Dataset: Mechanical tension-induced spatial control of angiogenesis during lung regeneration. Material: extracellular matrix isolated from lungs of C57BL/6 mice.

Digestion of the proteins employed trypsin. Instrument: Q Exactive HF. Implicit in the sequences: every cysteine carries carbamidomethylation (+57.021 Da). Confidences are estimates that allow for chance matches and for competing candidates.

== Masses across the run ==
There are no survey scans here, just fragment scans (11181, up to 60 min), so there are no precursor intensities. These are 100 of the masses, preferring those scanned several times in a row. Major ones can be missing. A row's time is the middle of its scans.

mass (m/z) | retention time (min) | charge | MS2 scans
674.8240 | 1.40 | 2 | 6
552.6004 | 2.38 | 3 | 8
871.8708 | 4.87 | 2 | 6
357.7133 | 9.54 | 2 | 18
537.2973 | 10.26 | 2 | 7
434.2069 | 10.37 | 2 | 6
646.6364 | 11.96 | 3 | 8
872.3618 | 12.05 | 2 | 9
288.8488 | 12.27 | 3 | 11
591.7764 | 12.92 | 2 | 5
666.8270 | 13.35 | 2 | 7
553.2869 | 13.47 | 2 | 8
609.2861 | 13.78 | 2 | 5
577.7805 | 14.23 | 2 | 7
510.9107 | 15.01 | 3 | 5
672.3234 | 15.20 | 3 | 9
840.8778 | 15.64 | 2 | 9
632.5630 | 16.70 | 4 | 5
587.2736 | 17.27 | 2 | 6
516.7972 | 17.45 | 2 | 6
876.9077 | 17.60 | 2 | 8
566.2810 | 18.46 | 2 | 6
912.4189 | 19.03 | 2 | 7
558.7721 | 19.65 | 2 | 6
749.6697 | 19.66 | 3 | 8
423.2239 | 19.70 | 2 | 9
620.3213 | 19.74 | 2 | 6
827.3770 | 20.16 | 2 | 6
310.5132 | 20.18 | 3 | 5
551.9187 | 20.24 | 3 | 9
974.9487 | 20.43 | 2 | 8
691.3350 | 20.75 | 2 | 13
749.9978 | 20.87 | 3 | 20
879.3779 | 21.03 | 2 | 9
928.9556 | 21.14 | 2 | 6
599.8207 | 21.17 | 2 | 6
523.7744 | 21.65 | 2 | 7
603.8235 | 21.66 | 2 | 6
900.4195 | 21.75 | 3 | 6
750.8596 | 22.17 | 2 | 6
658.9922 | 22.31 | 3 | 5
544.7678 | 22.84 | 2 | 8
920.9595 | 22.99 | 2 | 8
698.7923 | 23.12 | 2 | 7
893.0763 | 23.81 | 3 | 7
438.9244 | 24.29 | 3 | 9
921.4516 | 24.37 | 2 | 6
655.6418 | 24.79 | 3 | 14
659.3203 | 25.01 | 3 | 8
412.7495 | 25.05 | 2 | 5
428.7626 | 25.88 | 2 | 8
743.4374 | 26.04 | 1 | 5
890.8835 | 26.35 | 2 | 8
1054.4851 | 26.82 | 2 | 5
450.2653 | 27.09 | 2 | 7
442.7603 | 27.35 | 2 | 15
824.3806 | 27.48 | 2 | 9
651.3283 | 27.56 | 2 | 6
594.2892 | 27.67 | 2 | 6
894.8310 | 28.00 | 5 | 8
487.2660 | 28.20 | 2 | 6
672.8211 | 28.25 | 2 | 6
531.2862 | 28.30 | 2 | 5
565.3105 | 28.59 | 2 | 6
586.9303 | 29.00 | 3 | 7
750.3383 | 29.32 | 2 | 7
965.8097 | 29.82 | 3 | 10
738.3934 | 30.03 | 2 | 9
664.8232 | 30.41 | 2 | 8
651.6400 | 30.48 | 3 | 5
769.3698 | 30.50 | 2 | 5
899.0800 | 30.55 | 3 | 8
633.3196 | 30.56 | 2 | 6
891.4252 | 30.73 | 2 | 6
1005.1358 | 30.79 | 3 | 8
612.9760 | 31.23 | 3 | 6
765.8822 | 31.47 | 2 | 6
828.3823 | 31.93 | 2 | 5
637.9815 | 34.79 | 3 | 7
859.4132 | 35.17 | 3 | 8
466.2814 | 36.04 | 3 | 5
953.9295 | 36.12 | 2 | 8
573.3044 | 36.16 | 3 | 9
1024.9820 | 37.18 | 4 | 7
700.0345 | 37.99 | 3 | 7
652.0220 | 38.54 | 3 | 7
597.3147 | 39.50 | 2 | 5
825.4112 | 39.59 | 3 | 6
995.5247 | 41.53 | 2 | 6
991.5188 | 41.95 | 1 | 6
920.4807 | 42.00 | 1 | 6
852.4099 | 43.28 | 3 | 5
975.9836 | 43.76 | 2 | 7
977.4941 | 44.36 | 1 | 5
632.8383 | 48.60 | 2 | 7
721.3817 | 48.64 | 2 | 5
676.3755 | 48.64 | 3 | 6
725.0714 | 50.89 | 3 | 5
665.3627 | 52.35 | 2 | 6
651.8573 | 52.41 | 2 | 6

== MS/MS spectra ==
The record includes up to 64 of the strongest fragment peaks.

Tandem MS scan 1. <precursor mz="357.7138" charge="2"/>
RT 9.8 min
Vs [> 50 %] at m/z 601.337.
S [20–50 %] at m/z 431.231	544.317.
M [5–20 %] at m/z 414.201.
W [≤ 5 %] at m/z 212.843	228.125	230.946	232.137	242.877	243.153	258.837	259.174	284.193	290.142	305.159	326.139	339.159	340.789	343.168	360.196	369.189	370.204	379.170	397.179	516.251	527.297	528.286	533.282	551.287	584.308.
Fragment ions:
232.137	y2
360.196	y3
431.231	y4
544.317	y5
601.337	y6
284.193	b3
343.168	y3-NH3
414.201	y4-NH3
527.297	y5-NH3
584.308	y6-NH3
370.204	int(GLAQ)
Ranking:
* LGLAQGR, probability 99%
Source protein: Laminin subunit alpha-5 (Lama5, Q61001)

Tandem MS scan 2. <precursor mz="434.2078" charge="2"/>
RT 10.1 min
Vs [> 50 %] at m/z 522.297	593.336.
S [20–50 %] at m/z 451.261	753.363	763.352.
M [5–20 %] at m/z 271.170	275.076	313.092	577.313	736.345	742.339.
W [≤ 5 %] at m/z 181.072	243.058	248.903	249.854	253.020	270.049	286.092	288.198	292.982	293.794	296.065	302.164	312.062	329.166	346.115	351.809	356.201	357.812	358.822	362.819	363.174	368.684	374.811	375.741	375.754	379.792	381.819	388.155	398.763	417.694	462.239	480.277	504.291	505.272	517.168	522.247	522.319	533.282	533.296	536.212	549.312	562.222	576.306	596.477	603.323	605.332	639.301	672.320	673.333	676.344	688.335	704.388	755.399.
Fragment ions:
288.198	y2
451.261	y3
522.297	y4
593.336	y5
753.363	y6
275.076	b2
346.115	b3
271.170	y2-NH3
504.291	y4-H2O
505.272	y4-NH3
576.306	y5-NH3
736.345	y6-NH3
Ranking:
* NCAAYLR, probability 99%
Source protein: Myosin-9 (Myh9, Q8VDD5)

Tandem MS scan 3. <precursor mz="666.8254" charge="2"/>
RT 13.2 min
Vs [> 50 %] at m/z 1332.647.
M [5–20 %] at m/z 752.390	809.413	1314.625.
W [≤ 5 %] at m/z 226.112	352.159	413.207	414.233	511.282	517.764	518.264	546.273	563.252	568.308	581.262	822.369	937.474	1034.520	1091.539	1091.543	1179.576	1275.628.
Fragment ions:
414.233	y4
511.282	y5
568.308	y6
752.390	y8
809.413	y9
937.474	y10
1034.520	y11
517.764	y11++
1091.543	y12
546.273	y12++
1275.628	y14
581.262	b7
822.369	b10
563.252	b7-H2O
1332.647	parent
518.264	y11++ iso1
Ranking:
* GPSGPQGPSGPP(ox)GPK, probability 70%
Source protein: Collagen alpha-1(I) chain (Col1a1, P11087), if the peptide is right

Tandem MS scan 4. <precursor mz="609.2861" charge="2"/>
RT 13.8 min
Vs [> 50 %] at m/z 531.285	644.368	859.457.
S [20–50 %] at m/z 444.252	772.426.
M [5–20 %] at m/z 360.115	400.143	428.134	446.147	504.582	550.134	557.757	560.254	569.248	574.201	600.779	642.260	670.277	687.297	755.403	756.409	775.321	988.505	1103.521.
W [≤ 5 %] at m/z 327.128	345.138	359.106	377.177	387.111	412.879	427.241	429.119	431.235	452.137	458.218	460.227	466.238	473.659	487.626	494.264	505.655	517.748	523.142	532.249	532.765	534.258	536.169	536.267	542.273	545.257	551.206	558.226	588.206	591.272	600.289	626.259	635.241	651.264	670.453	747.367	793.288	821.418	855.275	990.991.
Fragment ions:
444.252	y4
531.285	y5
644.368	y6
772.426	y7
859.457	y8
988.505	y9
1103.521	y10
446.147	b4
574.201	b5
687.297	b6
755.403	y7-NH3
428.134	b4-H2O
429.119	b4-NH3
600.289	parent-H2O++
600.779	parent-NH3++
327.128	int(ESQ-H2O)
345.138	int(ESQ)
458.218	int(ESQL)
Ranking:
* NDESQLSPATR, probability 99%
Source protein: Plectin (Plec, Q9QXS1)

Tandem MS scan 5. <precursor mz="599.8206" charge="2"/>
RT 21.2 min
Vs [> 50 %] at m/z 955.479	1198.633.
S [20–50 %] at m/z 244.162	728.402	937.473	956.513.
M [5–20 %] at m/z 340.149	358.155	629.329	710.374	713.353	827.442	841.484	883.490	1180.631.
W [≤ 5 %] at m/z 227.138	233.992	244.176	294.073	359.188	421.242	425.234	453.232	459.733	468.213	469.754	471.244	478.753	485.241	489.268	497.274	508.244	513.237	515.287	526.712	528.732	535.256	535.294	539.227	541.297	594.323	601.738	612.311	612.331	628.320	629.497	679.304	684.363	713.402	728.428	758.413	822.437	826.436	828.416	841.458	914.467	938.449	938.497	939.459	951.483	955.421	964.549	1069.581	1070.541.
Fragment ions:
244.162	y2
359.188	y3
515.287	y4
629.329	y5
728.402	y6
841.484	y7
421.242	y7++
956.513	y8
478.753	y8++
1069.581	y9
535.294	y9++
358.155	b3
471.244	b4
684.363	b6
955.479	b8
227.138	y2-NH3
497.274	y4-H2O
612.311	y5-NH3
710.374	y6-H2O
938.497	y8-H2O
939.459	y8-NH3
469.754	y8-H2O++
340.149	b3-H2O
453.232	b4-H2O
822.437	b7-H2O
937.473	b8-H2O
938.449	b8-NH3
1198.633	parent
485.241	int(VNRD)
Ranking:
* EIDLVNRDPK, probability 99%
Source protein: Caveolin-1 (Cav1, P49817) (or a close relative)

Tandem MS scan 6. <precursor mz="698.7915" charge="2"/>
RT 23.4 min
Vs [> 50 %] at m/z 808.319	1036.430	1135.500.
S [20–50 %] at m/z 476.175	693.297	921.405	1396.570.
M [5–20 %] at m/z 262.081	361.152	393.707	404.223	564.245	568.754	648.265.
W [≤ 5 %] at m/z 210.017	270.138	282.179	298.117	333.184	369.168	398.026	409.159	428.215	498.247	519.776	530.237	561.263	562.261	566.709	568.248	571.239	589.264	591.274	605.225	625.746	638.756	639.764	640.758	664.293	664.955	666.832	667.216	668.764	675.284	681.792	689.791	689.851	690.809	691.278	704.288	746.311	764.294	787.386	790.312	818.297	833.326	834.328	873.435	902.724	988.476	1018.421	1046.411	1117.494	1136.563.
Fragment ions:
333.184	y3
404.223	y4
564.245	y5
693.297	y6
808.319	y7
921.405	y8
1036.430	y9
1135.500	y10
568.248	y10++
648.265	y11++
262.081	b2
361.152	b3
476.175	b4
589.264	b5
704.288	b6
833.326	b7
675.284	y6-H2O
790.312	y7-H2O
1018.421	y9-H2O
1117.494	y10-H2O
639.764	y11-NH3++
571.239	b5-H2O
561.263	a5
689.791	parent-H2O++
1396.570	parent
Ranking:
* TCVDIDECATGR, probability 99%
Source protein: Nephronectin (Npnt, Q91V88)

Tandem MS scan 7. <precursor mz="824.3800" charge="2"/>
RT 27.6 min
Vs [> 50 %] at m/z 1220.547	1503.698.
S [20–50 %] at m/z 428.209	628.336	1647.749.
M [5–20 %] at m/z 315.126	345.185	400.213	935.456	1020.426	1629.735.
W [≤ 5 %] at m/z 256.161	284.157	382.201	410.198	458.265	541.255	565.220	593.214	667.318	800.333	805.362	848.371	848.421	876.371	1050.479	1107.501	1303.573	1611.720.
Fragment ions:
345.185	y3
458.265	y4
628.336	y6
848.421	y8
935.456	y9
1050.479	y10
1107.501	y11
1220.547	y12
667.318	y13++
1503.698	y15
315.126	b4
428.209	b5
541.255	b6
800.333	b9
1020.426	b11
1303.573	b14
410.198	b5-H2O
400.213	a5
1647.749	parent
284.157	int(P(ox)GI)
593.214	int(P(ox)GDSGY)
Ranking:
* GSP(ox)GIP(ox)GDSGYP(ox)GLP(ox)GR, probability 75%
Source protein: Collagen alpha-1(IV) chain (Col4a1, P02463), if the peptide is right

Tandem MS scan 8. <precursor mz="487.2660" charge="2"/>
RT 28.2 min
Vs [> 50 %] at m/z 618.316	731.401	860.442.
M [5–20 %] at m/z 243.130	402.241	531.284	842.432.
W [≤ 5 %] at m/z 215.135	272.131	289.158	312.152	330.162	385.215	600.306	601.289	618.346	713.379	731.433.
Fragment ions:
289.158	y2
402.241	y3
531.284	y4
618.316	y5
731.401	y6
860.442	y7
243.130	b2
272.131	y2-NH3
385.215	y3-NH3
600.306	y5-H2O
601.289	y5-NH3
713.379	y6-H2O
842.432	y7-H2O
215.135	a2
312.152	int(EIS-H2O)
330.162	int(EIS)
Ranking:
* IEISELNR, probability 99%
Source protein: Keratin, type II cytoskeletal 1 (KRT1, P04264, Homo sapiens) (or a close relative), a common contaminant

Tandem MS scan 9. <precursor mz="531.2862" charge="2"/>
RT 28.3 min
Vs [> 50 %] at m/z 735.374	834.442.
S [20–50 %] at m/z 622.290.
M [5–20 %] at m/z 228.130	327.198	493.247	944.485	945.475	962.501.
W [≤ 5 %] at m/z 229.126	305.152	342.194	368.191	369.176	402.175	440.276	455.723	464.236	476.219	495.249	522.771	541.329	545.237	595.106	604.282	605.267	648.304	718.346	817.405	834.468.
Fragment ions:
493.247	y4
622.290	y5
735.374	y6
368.191	y6++
834.442	y7
962.501	y8
228.130	b2
327.198	b3
476.219	y4-NH3
604.282	y5-H2O
605.267	y5-NH3
718.346	y6-NH3
817.405	y7-NH3
944.485	y8-H2O
945.475	y8-NH3
522.771	parent-NH3++
Ranking:
* VQVIEGNFR, probability 99%
Source protein: Laminin subunit alpha-3 (Lama3, Q61789)

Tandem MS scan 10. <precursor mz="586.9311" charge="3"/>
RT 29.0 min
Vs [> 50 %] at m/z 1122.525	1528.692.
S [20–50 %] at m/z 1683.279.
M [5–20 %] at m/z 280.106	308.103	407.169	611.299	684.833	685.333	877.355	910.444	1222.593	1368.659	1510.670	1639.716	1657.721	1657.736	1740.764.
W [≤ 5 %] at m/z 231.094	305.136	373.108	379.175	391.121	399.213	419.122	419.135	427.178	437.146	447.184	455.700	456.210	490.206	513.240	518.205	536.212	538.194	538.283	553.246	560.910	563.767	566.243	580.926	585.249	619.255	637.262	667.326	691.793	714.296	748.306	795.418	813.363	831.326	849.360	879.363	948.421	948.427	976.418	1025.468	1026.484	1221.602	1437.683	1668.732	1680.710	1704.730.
Fragment ions:
538.283	y4
667.326	y5
795.418	y6
910.444	y7
1025.468	y8
513.240	y8++
1122.525	y9
1221.602	y10
611.299	y10++
1368.659	y11
684.833	y11++
1528.692	y12
1657.736	y13
231.094	b2
391.121	b3
538.194	b4
637.262	b5
553.246	y9-NH3++
1510.670	y12-H2O
1639.716	y13-H2O
619.255	b5-H2O
831.326	b7-H2O
748.306	b12-H2O++
580.926	parent-H2O+++
308.103	int(CF)
419.135	int(ECF-H2O)
427.178	int(VPDD)
437.146	int(ECF)
536.212	int(ECFV)
585.249	int(PDDKE)
685.333	y11++ iso1
Ranking:
* TECFVPDDKEEYVK, probability 99%
Source protein: Myosin-6 (Myh6, Q02566)

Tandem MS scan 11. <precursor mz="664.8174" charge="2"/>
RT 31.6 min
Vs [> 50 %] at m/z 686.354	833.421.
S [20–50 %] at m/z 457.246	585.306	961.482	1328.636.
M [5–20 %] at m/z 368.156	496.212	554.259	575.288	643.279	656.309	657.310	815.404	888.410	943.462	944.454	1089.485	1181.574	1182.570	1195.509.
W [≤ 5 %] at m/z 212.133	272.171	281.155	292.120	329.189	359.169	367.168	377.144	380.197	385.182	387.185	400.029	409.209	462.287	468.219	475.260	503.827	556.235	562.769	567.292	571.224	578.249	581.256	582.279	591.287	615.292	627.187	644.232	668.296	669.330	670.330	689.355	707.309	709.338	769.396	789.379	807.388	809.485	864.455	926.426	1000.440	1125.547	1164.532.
Fragment ions:
272.171	y2
329.189	y3
457.246	y4
585.306	y5
686.354	y6
833.421	y7
961.482	y8
562.769	y9++
1181.574	y10
591.287	y10++
368.156	b3
496.212	b4
643.279	b5
1000.440	b8
669.330	y6-NH3
815.404	y7-H2O
943.462	y8-H2O
944.454	y8-NH3
554.259	y9-NH3++
1164.532	y10-NH3
582.279	y10-H2O++
468.219	a4
615.292	a5
656.309	parent-NH3++
1182.570	y10 iso1
Ranking:
* FGYQFTQQGPR, probability 99%
Source protein: Tropomodulin-3 (Tmod3, Q9JHJ0)

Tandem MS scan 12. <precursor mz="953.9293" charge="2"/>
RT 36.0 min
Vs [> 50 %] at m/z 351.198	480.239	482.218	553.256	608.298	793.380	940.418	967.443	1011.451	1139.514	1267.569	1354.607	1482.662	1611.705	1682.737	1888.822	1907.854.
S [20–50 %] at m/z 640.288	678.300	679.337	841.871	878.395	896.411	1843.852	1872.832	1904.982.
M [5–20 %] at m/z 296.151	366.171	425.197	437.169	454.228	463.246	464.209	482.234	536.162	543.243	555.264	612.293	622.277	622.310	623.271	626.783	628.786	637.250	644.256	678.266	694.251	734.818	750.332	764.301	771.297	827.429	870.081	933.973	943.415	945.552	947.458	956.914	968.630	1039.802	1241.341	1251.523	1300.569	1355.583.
Fragment ions:
351.198	y3
480.239	y4
608.298	y5
679.337	y6
793.380	y7
940.418	y8
1011.451	y9
1139.514	y10
1267.569	y11
1354.607	y12
1482.662	y14
1611.705	y15
1682.737	y16
841.871	y16++
425.197	b4
482.218	b5
553.256	b6
640.288	b7
896.411	b9
967.443	b10
947.458	y9-CH4SO
464.209	b5-H2O
622.277	b7-H2O
623.271	b7-NH3
750.332	b8-H2O
878.395	b9-H2O
454.228	a5
612.293	a7
Ranking:
* (pyro)-QLAEGASQQAM(ox)NAQEGFK, probability 99%
Source protein: Laminin subunit beta-3 (Lamb3, Q61087)

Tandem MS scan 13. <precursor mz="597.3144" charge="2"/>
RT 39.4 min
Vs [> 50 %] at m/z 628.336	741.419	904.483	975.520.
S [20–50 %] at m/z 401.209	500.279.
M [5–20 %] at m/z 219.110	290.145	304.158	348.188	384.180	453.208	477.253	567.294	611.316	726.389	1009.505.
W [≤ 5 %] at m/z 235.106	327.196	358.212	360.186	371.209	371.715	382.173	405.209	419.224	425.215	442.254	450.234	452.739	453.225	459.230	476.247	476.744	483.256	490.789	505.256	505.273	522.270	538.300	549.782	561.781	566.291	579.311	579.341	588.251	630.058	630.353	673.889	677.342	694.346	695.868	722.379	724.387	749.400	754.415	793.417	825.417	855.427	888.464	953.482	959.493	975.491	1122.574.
Fragment ions:
304.158	y2
401.209	y3
500.279	y4
628.336	y5
741.419	y6
371.209	y6++
904.483	y7
452.739	y7++
975.520	y8
1122.574	y9
219.110	b2
290.145	b3
453.208	b4
566.291	b5
694.346	b6
793.417	b7
384.180	y3-NH3
483.256	y4-NH3
611.316	y5-NH3
724.387	y6-NH3
425.215	a4
538.300	a5
235.106	int(AY)
348.188	int(AYL)
382.173	int(FAY)
405.209	int(YLQ)
476.247	int(AYLQ)
Ranking:
* AFAYLQVPER, probability 99%
Source protein: Basement membrane-specific heparan sulfate proteoglycan core protein (Hspg2, Q05793)

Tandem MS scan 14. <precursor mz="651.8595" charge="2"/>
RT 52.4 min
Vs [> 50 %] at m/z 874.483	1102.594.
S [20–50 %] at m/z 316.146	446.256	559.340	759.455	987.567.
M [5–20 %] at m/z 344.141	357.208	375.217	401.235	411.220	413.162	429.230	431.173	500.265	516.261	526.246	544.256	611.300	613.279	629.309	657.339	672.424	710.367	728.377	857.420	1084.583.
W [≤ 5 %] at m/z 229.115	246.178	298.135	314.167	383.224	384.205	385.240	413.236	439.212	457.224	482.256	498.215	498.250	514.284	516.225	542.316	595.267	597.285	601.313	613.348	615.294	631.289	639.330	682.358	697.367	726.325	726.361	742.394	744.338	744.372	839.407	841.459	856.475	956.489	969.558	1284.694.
Fragment ions:
246.178	y2
375.217	y3
446.256	y4
559.340	y5
672.424	y6
759.455	y7
874.483	y8
987.567	y9
1102.594	y10
316.146	b3
429.230	b4
544.256	b5
631.289	b6
744.372	b7
357.208	y3-H2O
542.316	y5-NH3
856.475	y8-H2O
969.558	y9-H2O
1084.583	y10-H2O
298.135	b3-H2O
411.220	b4-H2O
526.246	b5-H2O
613.279	b6-H2O
726.361	b7-H2O
401.235	a4
516.261	a5
229.115	int(LD)
314.167	int(IAE)
344.141	int(DLD)
385.240	int(SIIA)
413.236	int(IAEV)
431.173	int(DLDS)
457.224	int(LDLD)
Ranking:
* SLDLDSIIAEVK, probability 99%
Source protein: Keratin, type II cytoskeletal 5 (Krt5, Q922U2) (or a close relative), a common contaminant

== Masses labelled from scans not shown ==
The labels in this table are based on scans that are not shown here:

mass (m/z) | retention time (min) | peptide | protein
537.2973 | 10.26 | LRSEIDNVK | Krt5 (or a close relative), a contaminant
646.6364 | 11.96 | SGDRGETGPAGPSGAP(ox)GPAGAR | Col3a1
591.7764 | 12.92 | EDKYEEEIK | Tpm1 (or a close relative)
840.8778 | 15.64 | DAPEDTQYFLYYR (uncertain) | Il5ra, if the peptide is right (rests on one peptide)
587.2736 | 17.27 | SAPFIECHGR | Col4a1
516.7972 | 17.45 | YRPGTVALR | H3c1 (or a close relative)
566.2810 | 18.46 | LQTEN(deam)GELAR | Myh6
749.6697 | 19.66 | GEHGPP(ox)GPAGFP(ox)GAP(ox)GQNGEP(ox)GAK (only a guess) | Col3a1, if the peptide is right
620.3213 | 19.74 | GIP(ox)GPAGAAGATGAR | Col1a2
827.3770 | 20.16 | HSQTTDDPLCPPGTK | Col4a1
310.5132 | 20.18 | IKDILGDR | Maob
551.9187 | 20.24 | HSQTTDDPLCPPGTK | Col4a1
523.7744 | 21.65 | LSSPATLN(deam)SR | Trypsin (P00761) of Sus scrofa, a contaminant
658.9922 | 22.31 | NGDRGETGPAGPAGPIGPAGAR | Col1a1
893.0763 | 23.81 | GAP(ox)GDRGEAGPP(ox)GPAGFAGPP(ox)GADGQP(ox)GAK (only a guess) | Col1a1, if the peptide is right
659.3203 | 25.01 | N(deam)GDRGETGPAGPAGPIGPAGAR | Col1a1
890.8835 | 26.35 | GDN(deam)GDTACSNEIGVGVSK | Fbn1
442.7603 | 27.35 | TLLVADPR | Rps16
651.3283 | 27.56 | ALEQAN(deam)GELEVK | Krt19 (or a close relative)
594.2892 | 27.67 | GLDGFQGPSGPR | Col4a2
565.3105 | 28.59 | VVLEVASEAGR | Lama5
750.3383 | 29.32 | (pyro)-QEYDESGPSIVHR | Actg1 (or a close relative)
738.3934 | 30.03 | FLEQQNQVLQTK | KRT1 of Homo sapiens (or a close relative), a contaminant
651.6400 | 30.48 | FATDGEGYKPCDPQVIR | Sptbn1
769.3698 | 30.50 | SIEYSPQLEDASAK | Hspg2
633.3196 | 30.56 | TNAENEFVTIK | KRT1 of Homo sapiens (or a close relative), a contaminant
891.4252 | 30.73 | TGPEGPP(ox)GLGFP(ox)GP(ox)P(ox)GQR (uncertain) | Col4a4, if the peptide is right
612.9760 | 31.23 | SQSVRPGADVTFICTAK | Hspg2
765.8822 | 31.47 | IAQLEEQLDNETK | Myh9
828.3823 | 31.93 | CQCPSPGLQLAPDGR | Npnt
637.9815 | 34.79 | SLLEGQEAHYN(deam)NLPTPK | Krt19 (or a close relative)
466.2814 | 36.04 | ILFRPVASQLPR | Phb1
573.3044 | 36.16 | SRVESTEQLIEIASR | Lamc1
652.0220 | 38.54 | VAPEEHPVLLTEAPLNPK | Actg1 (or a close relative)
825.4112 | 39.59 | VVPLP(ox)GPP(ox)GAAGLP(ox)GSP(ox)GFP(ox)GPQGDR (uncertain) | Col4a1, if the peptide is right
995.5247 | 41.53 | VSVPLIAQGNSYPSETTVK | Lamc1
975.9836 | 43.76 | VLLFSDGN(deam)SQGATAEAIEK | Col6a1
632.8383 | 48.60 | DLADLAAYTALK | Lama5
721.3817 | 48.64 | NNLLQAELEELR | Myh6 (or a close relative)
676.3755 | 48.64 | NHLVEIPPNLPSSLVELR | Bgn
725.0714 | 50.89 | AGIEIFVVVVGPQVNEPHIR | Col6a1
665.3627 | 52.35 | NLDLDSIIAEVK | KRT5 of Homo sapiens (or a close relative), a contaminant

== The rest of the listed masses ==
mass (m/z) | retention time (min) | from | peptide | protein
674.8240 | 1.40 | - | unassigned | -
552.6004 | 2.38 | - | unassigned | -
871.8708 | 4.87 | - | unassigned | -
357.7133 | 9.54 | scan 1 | LGLAQGR | Lama5
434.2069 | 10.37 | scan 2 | NCAAYLR | Myh9
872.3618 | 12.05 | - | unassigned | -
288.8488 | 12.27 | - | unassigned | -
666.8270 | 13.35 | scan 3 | GPSGPQGPSGPP(ox)GPK (uncertain) | Col1a1, if the peptide is right
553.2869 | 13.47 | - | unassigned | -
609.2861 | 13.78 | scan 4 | NDESQLSPATR | Plec
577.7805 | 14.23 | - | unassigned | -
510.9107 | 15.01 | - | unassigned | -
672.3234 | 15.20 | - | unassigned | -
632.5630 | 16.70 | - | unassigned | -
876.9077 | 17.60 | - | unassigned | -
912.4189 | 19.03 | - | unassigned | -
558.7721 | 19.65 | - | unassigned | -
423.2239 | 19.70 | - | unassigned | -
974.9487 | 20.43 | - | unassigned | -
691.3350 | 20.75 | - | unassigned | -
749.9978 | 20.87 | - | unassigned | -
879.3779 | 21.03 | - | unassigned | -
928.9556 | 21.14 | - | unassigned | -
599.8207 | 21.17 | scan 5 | EIDLVNRDPK | Cav1 (or a close relative)
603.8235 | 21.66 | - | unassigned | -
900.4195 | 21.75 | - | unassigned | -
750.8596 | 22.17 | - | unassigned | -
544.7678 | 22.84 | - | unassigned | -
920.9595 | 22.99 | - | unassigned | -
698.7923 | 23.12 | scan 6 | TCVDIDECATGR | Npnt
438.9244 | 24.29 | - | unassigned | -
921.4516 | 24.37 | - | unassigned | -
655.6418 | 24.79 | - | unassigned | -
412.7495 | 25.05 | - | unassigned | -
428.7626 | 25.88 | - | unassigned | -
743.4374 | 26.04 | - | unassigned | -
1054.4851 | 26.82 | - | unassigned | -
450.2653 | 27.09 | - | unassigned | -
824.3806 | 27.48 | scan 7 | GSP(ox)GIP(ox)GDSGYP(ox)GLP(ox)GR (uncertain) | Col4a1, if the peptide is right
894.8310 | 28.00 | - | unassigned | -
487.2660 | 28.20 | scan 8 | IEISELNR | KRT1 of Homo sapiens (or a close relative), a contaminant
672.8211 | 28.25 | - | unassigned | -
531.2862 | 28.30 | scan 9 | VQVIEGNFR | Lama3
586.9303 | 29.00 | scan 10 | TECFVPDDKEEYVK | Myh6
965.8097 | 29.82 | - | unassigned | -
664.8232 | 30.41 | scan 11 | FGYQFTQQGPR | Tmod3
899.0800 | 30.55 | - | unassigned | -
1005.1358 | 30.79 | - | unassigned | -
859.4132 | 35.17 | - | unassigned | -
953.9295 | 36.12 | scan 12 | (pyro)-QLAEGASQQAM(ox)NAQEGFK | Lamb3
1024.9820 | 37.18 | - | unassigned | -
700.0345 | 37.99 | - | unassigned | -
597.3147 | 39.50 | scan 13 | AFAYLQVPER | Hspg2
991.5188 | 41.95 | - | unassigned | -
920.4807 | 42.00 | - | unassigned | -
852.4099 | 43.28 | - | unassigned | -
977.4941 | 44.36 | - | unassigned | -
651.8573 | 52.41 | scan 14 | SLDLDSIIAEVK | Krt5 (or a close relative), a contaminant

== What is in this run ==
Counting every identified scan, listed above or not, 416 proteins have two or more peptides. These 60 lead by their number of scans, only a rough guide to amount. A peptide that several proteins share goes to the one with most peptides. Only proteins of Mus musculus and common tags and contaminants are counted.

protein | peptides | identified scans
Myosin-6 (Myh6, Q02566) | 126 | 348
Trypsin (P00761, Sus scrofa), a common contaminant | 8 | 337
Myosin-9 (Myh9, Q8VDD5) | 123 | 335
Plectin (Plec, Q9QXS1) | 170 | 282
Myosin-14 (Myh14, Q6URW6) | 109 | 273
Basement membrane-specific heparan sulfate proteoglycan core protein (Hspg2, Q05793) | 101 | 257
Laminin subunit alpha-5 (Lama5, Q61001) | 82 | 204
Myosin-10 (Myh10, Q61879) | 86 | 172
Laminin subunit alpha-3 (Lama3, Q61789) | 91 | 165
Fibrillin-1 (Fbn1, Q61554) | 75 | 163
Laminin subunit beta-2 (Lamb2, Q61292) | 63 | 156
Laminin subunit gamma-1 (Lamc1, P02468) | 51 | 130
Actin, cytoplasmic 2 (Actg1, P63260) (or a close relative) | 21 | 125
Fibronectin (Fn1, P11276) | 58 | 95
Spectrin beta chain, non-erythrocytic 1 (Sptbn1, Q62261) | 55 | 93
Laminin subunit beta-3 (Lamb3, Q61087) | 38 | 92
Keratin, type I cytoskeletal 19 (Krt19, P19001) | 31 | 91
Titin (Ttn, A2ASS6) | 64 | 87
Spectrin alpha chain, non-erythrocytic 1 (Sptan1, P16546) | 67 | 85
Vimentin (Vim, P20152) | 36 | 80
Collagen alpha-1(VI) chain (Col6a1, Q04857) | 28 | 76
Nidogen-1 (Nid1, P10493) | 32 | 75
Collagen alpha-2(IV) chain (Col4a2, P08122) | 20 | 74
Unconventional myosin-Ic (Myo1c, Q9WTI7) | 45 | 73
Keratin, type II cytoskeletal 1 (KRT1, P04264, Homo sapiens), a common contaminant | 19 | 72
Myosin-11 (Myh11, O08638) | 44 | 69
Filamin-A (Flna, Q8BTM8) | 50 | 68
Collagen alpha-1(IV) chain (Col4a1, P02463) | 13 | 66
EH domain-containing protein 2 (Ehd2, Q8BH64) | 28 | 65
Keratin, type II cytoskeletal 7 (Krt7, Q9DCV7) | 31 | 63
Periostin (Postn, Q62009) | 27 | 63
Myoferlin (Myof, Q69ZN7) | 45 | 60
Unconventional myosin-Ib (Myo1b, P46735) | 38 | 55
Agrin (Agrn, A2ASQ1) | 28 | 54
Protein-glutamine gamma-glutamyltransferase 2 (Tgm2, P21981) | 27 | 54
Keratin, type II cytoskeletal 5 (Krt5, Q922U2), a common contaminant | 17 | 54
Talin-1 (Tln1, P26039) | 34 | 51
Keratin, type II cytoskeletal 8 (Krt8, P11679) | 27 | 51
Keratin, type I cytoskeletal 10 (KRT10, P13645, Homo sapiens), a common contaminant | 18 | 50
Collagen alpha-2(VI) chain (Col6a2, Q02788) | 24 | 48
Collagen alpha-1(I) chain (Col1a1, P11087) | 15 | 48
Ciliary rootlet coiled-coil protein 2 (Crocc2, F6XLV1) | 30 | 45
Laminin subunit beta-1 (Lamb1, P02469) | 29 | 45
Moesin (Msn, P26041) | 25 | 45
Nephronectin (Npnt, Q91V88) | 14 | 44
Laminin subunit gamma-2 (Lamc2, Q61092) | 24 | 41
EH domain-containing protein 4 (Ehd4, Q9EQP2) | 22 | 41
Cytoplasmic dynein 1 heavy chain 1 (Dync1h1, Q9JHU4) | 33 | 40
Keratin, type I cytoskeletal 18 (Krt18, P05784) | 21 | 39
Histone H4 (H4c1, P62806) | 10 | 39
Desmin (Des, P31001) | 22 | 38
Fibrinogen beta chain (Fgb, Q8K0E8) | 19 | 37
Tubulin beta-4B chain (Tubb4b, P68372) | 16 | 35
Elongation factor 1-alpha 1 (Eef1a1, P10126) | 14 | 35
Keratin, type I cytoskeletal 14 (KRT14, P02533, Homo sapiens), a common contaminant | 20 | 34
Prelamin-A/C (Lmna, P48678) | 21 | 33
Collagen alpha-2(I) chain (Col1a2, Q01149) | 12 | 33
Fibrinogen gamma chain (Fgg, Q8VCM7) | 18 | 32
Annexin A2 (Anxa2, P07356) | 18 | 31
Hemoglobin subunit beta-1 (Hbb-b1, P02088) | 11 | 31